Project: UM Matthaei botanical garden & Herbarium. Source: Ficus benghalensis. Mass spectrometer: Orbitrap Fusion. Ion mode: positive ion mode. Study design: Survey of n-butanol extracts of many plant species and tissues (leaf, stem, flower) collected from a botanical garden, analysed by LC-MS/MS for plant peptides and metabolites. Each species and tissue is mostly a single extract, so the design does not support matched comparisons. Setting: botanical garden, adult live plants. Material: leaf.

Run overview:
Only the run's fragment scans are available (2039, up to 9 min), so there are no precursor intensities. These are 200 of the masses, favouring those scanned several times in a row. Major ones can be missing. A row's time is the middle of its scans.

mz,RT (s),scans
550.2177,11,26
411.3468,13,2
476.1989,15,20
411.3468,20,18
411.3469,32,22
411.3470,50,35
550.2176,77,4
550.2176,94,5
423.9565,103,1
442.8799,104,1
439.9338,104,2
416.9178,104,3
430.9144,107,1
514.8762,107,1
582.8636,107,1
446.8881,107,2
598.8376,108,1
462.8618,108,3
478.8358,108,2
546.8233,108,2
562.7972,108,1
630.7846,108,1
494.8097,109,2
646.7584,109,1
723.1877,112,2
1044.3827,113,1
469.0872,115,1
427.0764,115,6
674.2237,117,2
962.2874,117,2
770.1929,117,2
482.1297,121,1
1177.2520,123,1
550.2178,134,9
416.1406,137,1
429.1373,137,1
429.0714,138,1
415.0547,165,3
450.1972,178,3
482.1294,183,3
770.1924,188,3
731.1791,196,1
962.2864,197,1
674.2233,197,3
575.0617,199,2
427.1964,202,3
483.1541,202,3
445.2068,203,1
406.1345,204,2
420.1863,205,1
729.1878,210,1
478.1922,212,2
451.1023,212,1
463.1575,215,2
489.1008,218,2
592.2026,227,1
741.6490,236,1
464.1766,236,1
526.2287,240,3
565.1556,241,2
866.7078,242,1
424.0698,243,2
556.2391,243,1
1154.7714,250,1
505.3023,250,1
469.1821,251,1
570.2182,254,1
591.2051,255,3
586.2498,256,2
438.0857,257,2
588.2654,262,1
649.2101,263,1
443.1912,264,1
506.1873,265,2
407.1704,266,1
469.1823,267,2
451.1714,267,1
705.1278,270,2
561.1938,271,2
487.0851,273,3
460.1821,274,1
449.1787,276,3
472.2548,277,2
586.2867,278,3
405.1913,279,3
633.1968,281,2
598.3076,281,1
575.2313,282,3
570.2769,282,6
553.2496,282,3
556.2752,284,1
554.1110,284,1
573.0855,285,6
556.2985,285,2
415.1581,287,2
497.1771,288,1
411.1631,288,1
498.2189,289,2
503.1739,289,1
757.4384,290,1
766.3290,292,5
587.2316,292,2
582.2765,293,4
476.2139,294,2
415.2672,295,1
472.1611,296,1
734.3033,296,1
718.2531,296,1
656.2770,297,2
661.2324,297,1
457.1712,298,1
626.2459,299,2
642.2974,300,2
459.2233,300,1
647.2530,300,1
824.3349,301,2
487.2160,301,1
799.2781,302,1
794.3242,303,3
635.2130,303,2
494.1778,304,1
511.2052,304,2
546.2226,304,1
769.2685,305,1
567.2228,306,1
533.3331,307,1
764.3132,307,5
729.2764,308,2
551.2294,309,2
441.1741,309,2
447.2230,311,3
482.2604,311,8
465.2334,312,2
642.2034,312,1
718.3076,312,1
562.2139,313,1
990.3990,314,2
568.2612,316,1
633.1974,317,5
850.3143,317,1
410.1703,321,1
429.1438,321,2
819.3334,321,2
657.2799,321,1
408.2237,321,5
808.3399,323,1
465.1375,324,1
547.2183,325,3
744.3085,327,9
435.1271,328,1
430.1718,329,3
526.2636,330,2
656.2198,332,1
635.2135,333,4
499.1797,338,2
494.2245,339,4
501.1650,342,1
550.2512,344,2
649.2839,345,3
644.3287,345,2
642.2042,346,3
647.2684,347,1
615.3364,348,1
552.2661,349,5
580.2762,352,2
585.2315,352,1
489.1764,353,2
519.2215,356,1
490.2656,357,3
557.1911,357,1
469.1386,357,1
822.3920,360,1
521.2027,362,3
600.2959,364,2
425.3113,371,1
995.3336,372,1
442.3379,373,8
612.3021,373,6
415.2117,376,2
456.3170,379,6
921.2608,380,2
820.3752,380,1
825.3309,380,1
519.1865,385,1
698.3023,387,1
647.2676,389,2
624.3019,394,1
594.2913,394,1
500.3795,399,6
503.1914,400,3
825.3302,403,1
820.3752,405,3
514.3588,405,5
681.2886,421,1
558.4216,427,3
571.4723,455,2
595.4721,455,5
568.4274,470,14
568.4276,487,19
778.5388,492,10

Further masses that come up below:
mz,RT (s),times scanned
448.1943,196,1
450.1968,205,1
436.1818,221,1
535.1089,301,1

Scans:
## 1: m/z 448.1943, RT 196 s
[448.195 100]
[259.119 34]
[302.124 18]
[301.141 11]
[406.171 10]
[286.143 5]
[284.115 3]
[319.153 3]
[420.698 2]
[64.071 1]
[M+H]+ of C19H25N7O6; best candidate, uncertain: NC1=NC2NCC(CNc3ccc(C(=O)NC(CCC(=O)O)C(=O)O)cc3)NC2C(=O)N1. Confidence 0.58. Likely class: Carboxylic acids and derivatives.
Peak formulas, by exact mass:
  284.115 C14H14N5O2+
  301.141 C14H17N6O2+
  302.124 C14H16N5O3+
  448.195 precursor
Structure candidates for C19H25N7O6 [M+H]+, most likely first:
  NC1=NC2NCC(CNc3ccc(C(=O)NC(CCC(=O)O)C(=O)O)cc3)NC2C(=O)N1: 58%
  not listed: 42%

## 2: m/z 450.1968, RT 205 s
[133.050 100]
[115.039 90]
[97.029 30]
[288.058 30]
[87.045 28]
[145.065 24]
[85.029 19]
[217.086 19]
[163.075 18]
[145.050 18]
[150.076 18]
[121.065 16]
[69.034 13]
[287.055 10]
osmanthuside H, OCC1(O)COC(OCC2OC(OCCc3ccc(O)cc3)C(O)C(O)C2O)C1O or a close isomer (C19H28O11, [M+NH4]+). Confidence 0.92. Likely class: Phenols.
Peak formulas, by exact mass:
  69.034 C4H5O+
  85.029 C4H5O2+
  87.045 C4H7O2+
  97.029 C5H5O2+
  115.039 C5H7O3+
  121.065 C8H9O+
  133.050 C5H9O4+
  145.050 C6H9O4+
  145.065 C10H9O+
  150.076 C5H12NO4+
  163.075 C10H11O2+
  217.086 C13H13O3+

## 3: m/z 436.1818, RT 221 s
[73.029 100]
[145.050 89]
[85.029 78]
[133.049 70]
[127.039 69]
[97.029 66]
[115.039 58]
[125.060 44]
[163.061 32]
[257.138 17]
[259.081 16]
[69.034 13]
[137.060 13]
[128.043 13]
Tentatively guaiacol-GX, COc1ccccc1OC1OC(COC2OCC(O)C(O)C2O)C(O)C(O)C1O or a related isomer (C18H26O11, [M+NH4]+). Confidence 0.52. Likely class: Organooxygen compounds.
Peak formulas, by exact mass:
  69.034 C4H5O+
  73.029 C3H5O2+
  85.029 C4H5O2+
  97.029 C5H5O2+
  115.039 C5H7O3+
  125.060 C7H9O2+
  127.039 C6H7O3+
  133.049 C5H9O4+
  137.060 C8H9O2+
  145.050 C6H9O4+
  163.061 C6H11O5+
  257.138 C13H21O5+
  259.081 C11H15O7+
Structure candidates for C18H26O11 [M+NH4]+, most likely first:
  guaiacol-GX, COc1ccccc1OC1OC(COC2OCC(O)C(O)C2O)C(O)C(O)C1O: 26%
  not listed: 74%

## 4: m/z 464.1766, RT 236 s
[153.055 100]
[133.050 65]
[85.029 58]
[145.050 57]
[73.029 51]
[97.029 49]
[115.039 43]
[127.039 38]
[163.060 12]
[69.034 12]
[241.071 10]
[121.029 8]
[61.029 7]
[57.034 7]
Level 2: Gaultherin | C19H26O12 | [M+NH4]+ | COC(=O)c1ccccc1OC1OC(COC2OCC(O)C(O)C2O)C(O)C(O)C1O No standard was run, so an isomer is possible. Belongs to Organic oxygen compounds / Organooxygen compounds.
Peak formulas, by exact mass:
  57.034 C3H5O+
  61.029 C2H5O2+
  69.034 C4H5O+
  73.029 C3H5O2+
  85.029 C4H5O2+
  97.029 C5H5O2+
  115.039 C5H7O3+
  121.029 C7H5O2+
  127.039 C6H7O3+
  133.050 C5H9O4+
  145.050 C6H9O4+
  153.055 C8H9O3+
  163.060 C6H11O5+
  241.071 C11H13O6+

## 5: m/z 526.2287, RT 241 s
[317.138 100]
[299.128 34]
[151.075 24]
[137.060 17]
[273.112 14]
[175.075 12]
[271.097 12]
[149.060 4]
Tentatively 4,7'-Epoxy-3'-methoxy-4',5,9,9'-lignanetetrol 9'-glucoside, COc1cc(C2Oc3c(O)cc(CCCO)cc3C2COC2OC(CO)C(O)C(O)C2O)ccc1O or a related isomer (C25H32O11, [M+NH4]+). Confidence 0.52. Likely class: 2-arylbenzofuran flavonoids.
Peak formulas, by exact mass:
  137.060 C8H9O2+
  151.075 C9H11O2+
  175.075 C11H11O2+
  271.097 C16H15O4+
  273.112 C16H17O4+
  299.128 C18H19O4+
  317.138 C18H21O5+
Structure candidates for C25H32O11 [M+NH4]+, most likely first:
  4,7'-Epoxy-3'-methoxy-4',5,9,9'-lignanetetrol 9'-glucoside, COc1cc(C2Oc3c(O)cc(CCCO)cc3C2COC2OC(CO)C(O)C(O)C2O)ccc1O: 28%
  Massonianoside D, COc1cc(C2Oc3c(O)cc(CCCO)cc3C2CO)ccc1OC1OC(CO)C(O)C(O)C1O: 4%
  not listed: 68%

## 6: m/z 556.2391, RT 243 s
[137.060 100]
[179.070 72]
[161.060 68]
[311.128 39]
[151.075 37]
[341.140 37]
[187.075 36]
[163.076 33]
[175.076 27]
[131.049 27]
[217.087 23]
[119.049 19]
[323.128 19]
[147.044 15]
Tentatively COc1cc(C(OC2OC(CO)C(O)C(O)C2O)C(CO)Oc2ccc(C=CCO)cc2OC)ccc1O or a related isomer (C26H34O12, [M+NH4]+). Confidence 0.53.
Peak formulas, by exact mass:
  119.049 C8H7O+
  131.049 C9H7O+
  137.060 C8H9O2+
  147.044 C9H7O2+
  151.075 C9H11O2+
  161.060 C10H9O2+
  163.076 C10H11O2+
  175.076 C11H11O2+
  179.070 C10H11O3+
  187.075 C12H11O2+
  217.087 C13H13O3+

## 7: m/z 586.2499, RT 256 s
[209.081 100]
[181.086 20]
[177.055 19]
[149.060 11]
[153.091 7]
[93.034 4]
Tentatively Citrusin B, COc1cc(C(O)C(CO)Oc2c(OC)cc(C=CCO)cc2OC)ccc1OC1OC(CO)C(O)C(O)C1O or a related isomer (C27H36O13, [M+NH4]+). Confidence 0.52.
Peak formulas, by exact mass:
  93.034 C6H5O+
  149.060 C9H9O2+
  153.091 C9H13O2+
  177.055 C10H9O3+
  181.086 C10H13O3+
  209.081 C11H13O4+
Structure candidates for C27H36O13 [M+NH4]+, most likely first:
  Citrusin B, COc1cc(C(O)C(CO)Oc2c(OC)cc(C=CCO)cc2OC)ccc1OC1OC(CO)C(O)C(O)C1O: 30%
  Guaiacylglycerol beta-sinapyl ether 7-O-glucoside, COc1cc(C(OC2OC(CO)C(O)C(O)C2O)C(CO)Oc2c(OC)cc(C=CCO)cc2OC)ccc1O: 11%
  COc1cc(C(O)C(CO)Oc2c(OC)cc(C=CCOC3OC(CO)C(O)C(O)C3O)cc2OC)ccc1O: 3%
  not listed: 56%

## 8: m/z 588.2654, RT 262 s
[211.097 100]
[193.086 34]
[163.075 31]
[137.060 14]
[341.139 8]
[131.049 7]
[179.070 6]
Tentatively COc1cc(C(O)C(CO)Oc2c(OC)cc(CCCO)cc2OC)ccc1OC1OC(CO)C(O)C(O)C1O or a related isomer (C27H38O13, [M+NH4]+). Confidence 0.51. Likely class: Lignan glycosides.
Peak formulas, by exact mass:
  131.049 C9H7O+
  137.060 C8H9O2+
  163.075 C10H11O2+
  179.070 C10H11O3+
  193.086 C11H13O3+
  211.097 C11H15O4+

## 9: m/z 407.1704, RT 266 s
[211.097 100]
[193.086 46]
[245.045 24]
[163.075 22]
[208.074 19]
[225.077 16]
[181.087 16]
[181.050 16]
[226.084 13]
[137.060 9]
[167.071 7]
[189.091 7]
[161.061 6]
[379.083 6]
Tentatively COc1cc(CCCO)ccc1OC(CO)C(=O)c1cc(OC)c(O)c(OC)c1 or a related isomer (C21H26O8, [M+H]+). Confidence 0.51.
Peak formulas, by exact mass:
  137.060 C8H9O2+
  161.061 C10H9O2+
  163.075 C10H11O2+
  167.071 C9H11O3+
  181.050 C9H9O4+
  181.087 C10H13O3+
  189.091 C12H13O2+
  193.086 C11H13O3+
  208.074 C11H12O4+•
  211.097 C11H15O4+
  225.077 C11H13O5+
  226.084 C11H14O5+•
  245.045 C13H9O5+
Structure candidates for C21H26O8 [M+H]+, most likely first:
  COc1cc(CCCO)ccc1OC(CO)C(=O)c1cc(OC)c(O)c(OC)c1: 26%
  not listed: 74%

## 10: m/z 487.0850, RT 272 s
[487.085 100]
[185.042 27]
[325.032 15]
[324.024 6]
Tentatively Hyperoside, O=c1c(OC2OC(CO)C(O)C(O)C2O)c(-c2ccc(O)c(O)c2)oc2cc(O)cc(O)c12 or a related isomer (C21H20O12, [M+Na]+). Confidence 0.65. Likely class: Flavonoids.
Peak formulas, by exact mass:
  185.042 C6H10NaO5+
  324.024 C15H9NaO7+•
  325.032 C15H10NaO7+
  487.085 precursor

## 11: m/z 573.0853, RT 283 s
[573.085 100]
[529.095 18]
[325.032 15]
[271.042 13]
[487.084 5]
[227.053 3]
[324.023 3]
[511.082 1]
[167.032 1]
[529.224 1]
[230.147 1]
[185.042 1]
Tentative: Quercetin 3-O-malonylglucoside (C24H22O15, [M+Na]+), O=C(O)CC(=O)OCC1OC(Oc2c(-c3ccc(O)c(O)c3)oc3cc(O)cc(O)c3c2=O)C(O)C(O)C1O, or a close isomer. (Flavonoids).
Peak formulas, by exact mass:
  167.032 C6H8NaO4+
  185.042 C6H10NaO5+
  227.053 C8H12NaO6+
  271.042 C9H12NaO8+
  325.032 C15H10NaO7+
  487.084 C21H20NaO12+ loss of C3H2O3
  529.095 C23H22NaO13+ loss of CO2
  573.085 precursor

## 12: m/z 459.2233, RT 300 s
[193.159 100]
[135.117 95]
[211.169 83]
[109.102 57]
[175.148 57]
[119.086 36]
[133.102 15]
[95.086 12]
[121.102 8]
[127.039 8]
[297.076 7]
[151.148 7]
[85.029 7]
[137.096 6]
Tentatively CC1=CC(=O)CC(C)(C)C1CCC(C)OC1OC(COC(=O)CC(=O)O)C(O)C(O)C1O or a related isomer (C22H34O10, [M+H]+). Confidence 0.70. Likely class: Fatty Acyls.
Peak formulas, by exact mass:
  85.029 C4H5O2+
  95.086 C7H11+
  109.102 C8H13+
  119.086 C9H11+
  121.102 C9H13+
  127.039 C6H7O3+
  133.102 C10H13+
  135.117 C10H15+
  137.096 C9H13O+
  151.148 C11H19+
  175.148 C13H19+
  193.159 C13H21O+
  211.169 C13H23O2+

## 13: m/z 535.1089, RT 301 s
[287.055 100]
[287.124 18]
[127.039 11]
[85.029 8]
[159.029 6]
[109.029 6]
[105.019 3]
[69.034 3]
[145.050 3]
[M+H]+ of C24H22O14; probably UNII-Y21Y84KXUM, O=C(O)CC(=O)OCC1OC(Oc2c(-c3ccc(O)cc3)oc3cc(O)cc(O)c3c2=O)C(O)C(O)C1O or a near isomer. Confidence 0.75. Likely class: Flavonoids.
Peak formulas, by exact mass:
  85.029 C4H5O2+
  109.029 C6H5O2+
  127.039 C6H7O3+
  159.029 C6H7O5+
  287.055 C15H11O6+

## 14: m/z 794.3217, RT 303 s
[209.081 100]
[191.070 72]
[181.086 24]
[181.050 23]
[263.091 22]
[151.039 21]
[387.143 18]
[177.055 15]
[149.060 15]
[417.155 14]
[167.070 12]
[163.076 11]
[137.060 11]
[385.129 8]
Tentatively COc1cc(C(O)C(CO)Oc2c(OC)cc(C3OC(c4cc(OC)c(O)c(OC)c4)C4COCC34)cc2OC)ccc1OC1OC(CO)C(O)C(O)C1O or a related isomer (C38H48O17, [M+NH4]+). Confidence 0.52. Likely class: Lignan glycosides.
Peak formulas, by exact mass:
  137.060 C8H9O2+
  149.060 C9H9O2+
  151.039 C8H7O3+
  163.076 C10H11O2+
  167.070 C9H11O3+
  177.055 C10H9O3+
  181.050 C9H9O4+
  181.086 C10H13O3+
  191.070 C11H11O3+
  209.081 C11H13O4+
  263.091 C14H15O5+
  385.129 C21H21O7+
  417.155 C22H25O8+

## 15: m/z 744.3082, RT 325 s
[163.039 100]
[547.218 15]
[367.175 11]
Likely formula C34H46O17 ([M+NH4]+, ion C34H50NO17+). Confidence 0.78.
Peak formulas, by exact mass:
  163.039 C9H7O3+
  367.175 C19H27O7+
  547.218 C28H35O11+

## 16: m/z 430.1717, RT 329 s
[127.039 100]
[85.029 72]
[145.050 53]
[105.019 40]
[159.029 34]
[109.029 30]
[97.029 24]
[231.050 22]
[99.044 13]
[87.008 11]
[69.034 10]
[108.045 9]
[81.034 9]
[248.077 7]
Tentatively C=CCc1ccc(OC2OC(COC(=O)CC(=O)O)C(O)C(O)C2O)c(OC)c1 or a related isomer (C19H24O10, [M+NH4]+). Confidence 0.50.
Peak formulas, by exact mass:
  69.034 C4H5O+
  81.034 C5H5O+
  85.029 C4H5O2+
  87.008 C3H3O3+
  97.029 C5H5O2+
  99.044 C5H7O2+
  105.019 C3H5O4+
  109.029 C6H5O2+
  127.039 C6H7O3+
  145.050 C6H9O4+
  159.029 C6H7O5+
  231.050 C9H11O7+
  248.077 C9H14NO7+
Structure candidates for C19H24O10 [M+NH4]+, most likely first:
  C=CCc1ccc(OC2OC(COC(=O)CC(=O)O)C(O)C(O)C2O)c(OC)c1: 26%
  not listed: 74%

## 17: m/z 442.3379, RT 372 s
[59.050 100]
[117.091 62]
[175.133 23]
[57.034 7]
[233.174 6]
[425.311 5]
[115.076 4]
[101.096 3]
[M+NH4]+ of C21H44O8, probably PPG (7), CC(O)COC(C)COC(C)COC(C)COC(C)COC(C)COC(C)CO. Confidence 0.86. Likely class: Organooxygen compounds.
Peak formulas, by exact mass:
  57.034 C3H5O+
  59.050 C3H7O+
  115.076 C6H11O2+
  117.091 C6H13O2+
  175.133 C9H19O3+
  233.174 C12H25O4+
  425.311 C21H45O8+ loss of NH3
Structure candidates for C21H44O8 [M+NH4]+, most likely first:
  PPG (7), CC(O)COC(C)COC(C)COC(C)COC(C)COC(C)COC(C)CO: 86%
  CC(O)COCC(C)OCC(C)OCC(C)OCC(C)OCC(C)OCC(C)O: 3%
  not listed: 11%

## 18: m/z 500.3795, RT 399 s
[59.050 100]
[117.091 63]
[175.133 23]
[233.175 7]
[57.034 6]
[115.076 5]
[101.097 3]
[M+NH4]+ of C24H50O9, probably PPG (8), CC(O)COC(C)COC(C)COC(C)COC(C)COC(C)COC(C)COC(C)CO. Confidence 0.72. Likely class: Organooxygen compounds.
Peak formulas, by exact mass:
  57.034 C3H5O+
  59.050 C3H7O+
  115.076 C6H11O2+
  117.091 C6H13O2+
  175.133 C9H19O3+
  233.175 C12H25O4+
Structure candidates for C24H50O9 [M+NH4]+, most likely first:
  PPG (8), CC(O)COC(C)COC(C)COC(C)COC(C)COC(C)COC(C)COC(C)CO: 72%
  CC(O)COC(C)COC(C)COC(C)COCC(C)OCC(C)OCC(C)OCC(C)O: 6%
  not listed: 22%

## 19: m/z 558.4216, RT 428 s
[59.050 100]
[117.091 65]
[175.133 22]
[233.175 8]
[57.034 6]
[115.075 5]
PPG (9), CC(O)COC(C)COC(C)COC(C)COC(C)COC(C)COC(C)COC(C)COC(C)CO; C27H56O10, [M+NH4]+. No standard was run. Confidence 0.97. Likely class: Organooxygen compounds.
Peak formulas, by exact mass:
  57.034 C3H5O+
  59.050 C3H7O+
  115.075 C6H11O2+
  117.091 C6H13O2+
  175.133 C9H19O3+
  233.175 C12H25O4+
Structure candidates for C27H56O10 [M+NH4]+, most likely first:
  PPG (9), CC(O)COC(C)COC(C)COC(C)COC(C)COC(C)COC(C)COC(C)COC(C)CO: 97%
  not listed: 3%

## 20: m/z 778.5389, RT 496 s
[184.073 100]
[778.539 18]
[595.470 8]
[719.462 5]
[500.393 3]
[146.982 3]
Lipid PC 36:6 (C44H76NO8P, [M+H]+); chains and positions are not fixed. Confidence 0.97.
Peak formulas, by exact mass:
  184.073 C5H15NO4P+
  595.470 C32H68O7P+
  778.539 precursor

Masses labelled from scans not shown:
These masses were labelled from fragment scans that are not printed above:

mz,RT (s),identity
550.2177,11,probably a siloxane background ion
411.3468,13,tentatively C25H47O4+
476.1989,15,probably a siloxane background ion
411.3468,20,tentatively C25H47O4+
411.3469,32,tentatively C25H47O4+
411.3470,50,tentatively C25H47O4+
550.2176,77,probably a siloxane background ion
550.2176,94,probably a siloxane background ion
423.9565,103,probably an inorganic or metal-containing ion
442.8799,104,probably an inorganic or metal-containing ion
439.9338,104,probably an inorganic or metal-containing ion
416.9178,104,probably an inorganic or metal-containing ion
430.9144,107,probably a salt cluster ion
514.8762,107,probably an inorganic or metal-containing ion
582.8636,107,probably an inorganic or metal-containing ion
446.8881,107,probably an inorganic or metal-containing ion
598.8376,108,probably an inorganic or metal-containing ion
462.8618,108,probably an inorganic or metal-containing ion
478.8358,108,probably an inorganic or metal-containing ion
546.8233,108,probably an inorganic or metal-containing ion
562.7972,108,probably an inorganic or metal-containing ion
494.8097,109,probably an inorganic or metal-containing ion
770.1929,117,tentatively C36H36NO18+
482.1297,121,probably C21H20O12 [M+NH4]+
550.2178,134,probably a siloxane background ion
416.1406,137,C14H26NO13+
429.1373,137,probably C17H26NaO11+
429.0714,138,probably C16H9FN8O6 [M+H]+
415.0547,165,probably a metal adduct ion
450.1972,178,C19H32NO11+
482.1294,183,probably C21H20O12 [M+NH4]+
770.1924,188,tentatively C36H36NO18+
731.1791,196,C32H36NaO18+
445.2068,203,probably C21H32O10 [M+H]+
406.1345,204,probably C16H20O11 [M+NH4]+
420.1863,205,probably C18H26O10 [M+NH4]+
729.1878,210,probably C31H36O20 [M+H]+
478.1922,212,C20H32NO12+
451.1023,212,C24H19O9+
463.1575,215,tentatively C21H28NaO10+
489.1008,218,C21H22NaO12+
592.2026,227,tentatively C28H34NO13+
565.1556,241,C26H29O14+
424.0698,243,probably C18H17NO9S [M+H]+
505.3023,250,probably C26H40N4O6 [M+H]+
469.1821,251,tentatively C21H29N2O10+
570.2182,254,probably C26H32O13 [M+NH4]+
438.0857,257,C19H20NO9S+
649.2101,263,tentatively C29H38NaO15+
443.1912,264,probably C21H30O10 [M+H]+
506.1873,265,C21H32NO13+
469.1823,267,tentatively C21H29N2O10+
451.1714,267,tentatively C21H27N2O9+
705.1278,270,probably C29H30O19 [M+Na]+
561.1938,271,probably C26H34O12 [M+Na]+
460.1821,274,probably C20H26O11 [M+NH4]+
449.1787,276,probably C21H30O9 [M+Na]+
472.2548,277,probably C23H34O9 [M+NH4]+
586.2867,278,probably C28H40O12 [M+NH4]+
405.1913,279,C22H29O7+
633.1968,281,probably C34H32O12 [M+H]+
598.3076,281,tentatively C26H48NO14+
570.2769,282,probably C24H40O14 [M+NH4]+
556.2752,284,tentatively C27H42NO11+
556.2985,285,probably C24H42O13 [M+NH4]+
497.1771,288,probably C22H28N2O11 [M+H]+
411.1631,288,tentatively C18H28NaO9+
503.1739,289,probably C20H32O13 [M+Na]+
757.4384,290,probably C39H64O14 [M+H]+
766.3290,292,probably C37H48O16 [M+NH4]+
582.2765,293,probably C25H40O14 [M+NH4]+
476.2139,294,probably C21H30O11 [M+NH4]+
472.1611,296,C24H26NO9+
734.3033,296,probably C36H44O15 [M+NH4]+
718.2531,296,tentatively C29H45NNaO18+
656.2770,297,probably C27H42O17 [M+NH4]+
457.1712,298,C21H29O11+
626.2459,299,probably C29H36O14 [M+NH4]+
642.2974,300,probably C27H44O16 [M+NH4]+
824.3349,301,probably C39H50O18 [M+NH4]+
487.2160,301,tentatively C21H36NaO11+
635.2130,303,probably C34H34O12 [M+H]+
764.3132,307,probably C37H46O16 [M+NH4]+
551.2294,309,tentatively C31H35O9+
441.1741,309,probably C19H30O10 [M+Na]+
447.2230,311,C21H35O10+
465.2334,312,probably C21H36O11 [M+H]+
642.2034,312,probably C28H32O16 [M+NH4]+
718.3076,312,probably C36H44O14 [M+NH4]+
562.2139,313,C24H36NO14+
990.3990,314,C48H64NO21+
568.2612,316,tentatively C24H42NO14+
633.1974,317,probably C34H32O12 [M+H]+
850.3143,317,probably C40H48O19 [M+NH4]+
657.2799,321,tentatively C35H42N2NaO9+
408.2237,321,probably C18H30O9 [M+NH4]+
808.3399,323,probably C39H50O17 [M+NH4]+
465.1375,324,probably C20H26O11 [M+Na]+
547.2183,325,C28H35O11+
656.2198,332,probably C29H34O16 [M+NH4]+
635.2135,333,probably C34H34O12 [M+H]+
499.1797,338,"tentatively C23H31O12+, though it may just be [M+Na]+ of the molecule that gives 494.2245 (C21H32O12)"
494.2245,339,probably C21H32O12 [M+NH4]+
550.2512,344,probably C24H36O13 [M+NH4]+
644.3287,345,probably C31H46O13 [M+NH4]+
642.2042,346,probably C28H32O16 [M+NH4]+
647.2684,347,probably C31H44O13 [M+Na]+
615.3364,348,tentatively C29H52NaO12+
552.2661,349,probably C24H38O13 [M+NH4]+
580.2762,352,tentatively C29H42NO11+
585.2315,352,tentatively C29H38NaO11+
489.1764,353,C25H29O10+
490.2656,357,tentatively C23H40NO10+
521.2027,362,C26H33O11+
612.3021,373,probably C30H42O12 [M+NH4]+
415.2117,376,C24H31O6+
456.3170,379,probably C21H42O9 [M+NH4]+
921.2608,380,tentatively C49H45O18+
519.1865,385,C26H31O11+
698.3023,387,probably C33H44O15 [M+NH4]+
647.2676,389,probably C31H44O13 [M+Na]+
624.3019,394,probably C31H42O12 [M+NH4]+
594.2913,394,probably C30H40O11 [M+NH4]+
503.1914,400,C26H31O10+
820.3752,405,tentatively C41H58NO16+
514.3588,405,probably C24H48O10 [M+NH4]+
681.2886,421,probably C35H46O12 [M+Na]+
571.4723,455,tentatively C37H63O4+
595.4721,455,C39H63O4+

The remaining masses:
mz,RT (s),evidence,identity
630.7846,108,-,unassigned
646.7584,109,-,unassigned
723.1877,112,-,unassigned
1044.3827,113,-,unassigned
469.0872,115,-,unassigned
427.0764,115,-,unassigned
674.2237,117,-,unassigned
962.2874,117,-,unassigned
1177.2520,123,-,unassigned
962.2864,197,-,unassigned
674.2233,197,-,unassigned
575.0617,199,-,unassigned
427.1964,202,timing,probably [M+H-H2O]+ of the molecule that gives 445.2068 (C21H32O10)
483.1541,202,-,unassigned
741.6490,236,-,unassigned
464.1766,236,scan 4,"putatively Gaultherin or an isomer, C19H26O12 [M+NH4]+"
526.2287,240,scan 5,"tentatively 4,7'-Epoxy-3'-methoxy-4',5,9,9'-lignanetetrol 9'-glucoside or an isomer, C25H32O11 [M+NH4]+"
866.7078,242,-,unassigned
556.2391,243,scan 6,"tentatively COc1cc(C(OC2OC(CO)C(O)C(O)C2O)C(CO)Oc2ccc(C=CCO)cc2OC)ccc1O or an isomer, C26H34O12 [M+NH4]+"
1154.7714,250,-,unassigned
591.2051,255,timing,probably [M+Na]+ of the molecule that gives 586.2498 (tentatively Citrusin B or an isomer)
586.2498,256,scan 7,"tentatively Citrusin B or an isomer, C27H36O13 [M+NH4]+"
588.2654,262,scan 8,"tentatively COc1cc(C(O)C(CO)Oc2c(OC)cc(CCCO)cc2OC)ccc1OC1OC(CO)C(O)C(O)C1O or an isomer, C27H38O13 [M+NH4]+"
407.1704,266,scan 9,"tentatively COc1cc(CCCO)ccc1OC(CO)C(=O)c1cc(OC)c(O)c(OC)c1 or an isomer, C21H26O8 [M+H]+"
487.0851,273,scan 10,"tentatively Hyperoside or an isomer, C21H20O12 [M+Na]+"
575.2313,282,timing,probably [M+Na]+ of the molecule that gives 570.2769 (C24H40O14)
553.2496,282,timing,probably [M+H]+ of the molecule that gives 570.2769 (C24H40O14)
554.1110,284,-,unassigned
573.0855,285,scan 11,"tentatively Quercetin 3-O-malonylglucoside or an isomer, C24H22O15 [M+Na]+"
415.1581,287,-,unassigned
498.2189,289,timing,probably [M+NH4]+ of the molecule that gives 503.1739 (C20H32O13)
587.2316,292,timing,probably [M+Na]+ of the molecule that gives 582.2765 (C25H40O14)
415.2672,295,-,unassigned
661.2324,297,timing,probably [M+Na]+ of the molecule that gives 656.2770 (C27H42O17)
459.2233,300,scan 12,"tentatively CC1=CC(=O)CC(C)(C)C1CCC(C)OC1OC(COC(=O)CC(=O)O)C(O)C(O)C1O or an isomer, C22H34O10 [M+H]+"
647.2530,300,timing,probably [M+Na]+ of the molecule that gives 642.2974 (C27H44O16)
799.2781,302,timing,probably [M+Na]+ of the molecule that gives 794.3242 (C38H48O17)
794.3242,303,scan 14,"tentatively COc1cc(C(O)C(CO)Oc2c(OC)cc(C3OC(c4cc(OC)c(O)c(OC)c4)C4COCC34)cc2OC)ccc1OC1OC(CO)C(O)C(O)C1O or an isomer, C38H48O17 [M+NH4]+"
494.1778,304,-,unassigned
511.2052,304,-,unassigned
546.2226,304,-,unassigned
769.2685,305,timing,probably [M+Na]+ of the molecule that gives 764.3132 (C37H46O16)
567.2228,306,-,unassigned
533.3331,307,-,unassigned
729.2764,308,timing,probably [M+H-H2O]+ of the molecule that gives 764.3132 (C37H46O16)
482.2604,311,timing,probably [M+NH4]+ of the molecule that gives 465.2334 (C21H36O11)
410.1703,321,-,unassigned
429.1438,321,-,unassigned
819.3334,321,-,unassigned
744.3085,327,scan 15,probably C34H46O17 [M+NH4]+
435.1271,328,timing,probably [M+Na]+ of the molecule that gives 430.1718 (C19H24O10)
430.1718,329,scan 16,"tentatively C=CCc1ccc(OC2OC(COC(=O)CC(=O)O)C(O)C(O)C2O)c(OC)c1 or an isomer, C19H24O10 [M+NH4]+"
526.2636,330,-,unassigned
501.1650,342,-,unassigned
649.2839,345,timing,probably [M+Na]+ of the molecule that gives 644.3287 (C31H46O13)
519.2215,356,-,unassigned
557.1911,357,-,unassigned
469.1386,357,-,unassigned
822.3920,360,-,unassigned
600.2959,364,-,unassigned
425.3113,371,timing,"probably [M+H]+ of the molecule that gives 442.3379 (likely PPG (7)), usually a lab contaminant"
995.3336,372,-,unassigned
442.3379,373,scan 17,"likely PPG (7), C21H44O8 [M+NH4]+, usually a lab contaminant"
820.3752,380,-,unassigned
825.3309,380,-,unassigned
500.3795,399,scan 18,"likely PPG (8), C24H50O9 [M+NH4]+, usually a lab contaminant"
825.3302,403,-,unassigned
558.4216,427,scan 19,"PPG (9), C27H56O10 [M+NH4]+, usually a lab contaminant"
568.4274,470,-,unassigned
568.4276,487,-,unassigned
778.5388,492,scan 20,"PC 36:6, C44H76NO8P [M+H]+"
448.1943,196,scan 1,"tentatively NC1=NC2NCC(CNc3ccc(C(=O)NC(CCC(=O)O)C(=O)O)cc3)NC2C(=O)N1, C19H25N7O6 [M+H]+"
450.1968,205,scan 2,"osmanthuside H or an isomer, C19H28O11 [M+NH4]+"
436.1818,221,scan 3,"tentatively guaiacol-GX or an isomer, C18H26O11 [M+NH4]+"
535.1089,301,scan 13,"likely UNII-Y21Y84KXUM or an isomer, C24H22O14 [M+H]+"

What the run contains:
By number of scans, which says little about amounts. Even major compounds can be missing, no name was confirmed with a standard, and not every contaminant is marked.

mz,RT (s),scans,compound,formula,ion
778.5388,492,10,PC 36:6,C44H76NO8P,[M+H]+
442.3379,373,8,"likely PPG (7), usually a lab contaminant",C21H44O8,[M+NH4]+
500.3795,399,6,"likely PPG (8), usually a lab contaminant",C24H50O9,[M+NH4]+
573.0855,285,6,tentatively Quercetin 3-O-malonylglucoside or an isomer,C24H22O15,[M+Na]+
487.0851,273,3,tentatively Hyperoside or an isomer,C21H20O12,[M+Na]+
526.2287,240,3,"tentatively 4,7'-Epoxy-3'-methoxy-4',5,9,9'-lignanetetrol 9'-glucoside or an isomer",C25H32O11,[M+NH4]+
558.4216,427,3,"PPG (9), usually a lab contaminant",C27H56O10,[M+NH4]+
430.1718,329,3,tentatively C=CCc1ccc(OC2OC(COC(=O)CC(=O)O)C(O)C(O)C2O)c(OC)c1 or an isomer,C19H24O10,[M+NH4]+
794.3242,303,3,tentatively COc1cc(C(O)C(CO)Oc2c(OC)cc(C3OC(c4cc(OC)c(O)c(OC)c4)C4COCC34)cc2OC)ccc1OC1OC(CO)C(O)C(O)C1O or an isomer,C38H48O17,[M+NH4]+
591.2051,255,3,tentatively Citrusin B or an isomer,C27H36O13,probably [M+Na]+
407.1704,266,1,tentatively COc1cc(CCCO)ccc1OC(CO)C(=O)c1cc(OC)c(O)c(OC)c1 or an isomer,C21H26O8,[M+H]+
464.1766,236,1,putatively Gaultherin or an isomer,C19H26O12,[M+NH4]+
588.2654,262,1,tentatively COc1cc(C(O)C(CO)Oc2c(OC)cc(CCCO)cc2OC)ccc1OC1OC(CO)C(O)C(O)C1O or an isomer,C27H38O13,[M+NH4]+
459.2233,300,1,tentatively CC1=CC(=O)CC(C)(C)C1CCC(C)OC1OC(COC(=O)CC(=O)O)C(O)C(O)C1O or an isomer,C22H34O10,[M+H]+
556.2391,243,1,tentatively COc1cc(C(OC2OC(CO)C(O)C(O)C2O)C(CO)Oc2ccc(C=CCO)cc2OC)ccc1O or an isomer,C26H34O12,[M+NH4]+
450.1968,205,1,osmanthuside H or an isomer,C19H28O11,[M+NH4]+
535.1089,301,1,likely UNII-Y21Y84KXUM or an isomer,C24H22O14,[M+H]+
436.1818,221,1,tentatively guaiacol-GX or an isomer,C18H26O11,[M+NH4]+
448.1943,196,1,tentatively NC1=NC2NCC(CNc3ccc(C(=O)NC(CCC(=O)O)C(=O)O)cc3)NC2C(=O)N1,C19H25N7O6,[M+H]+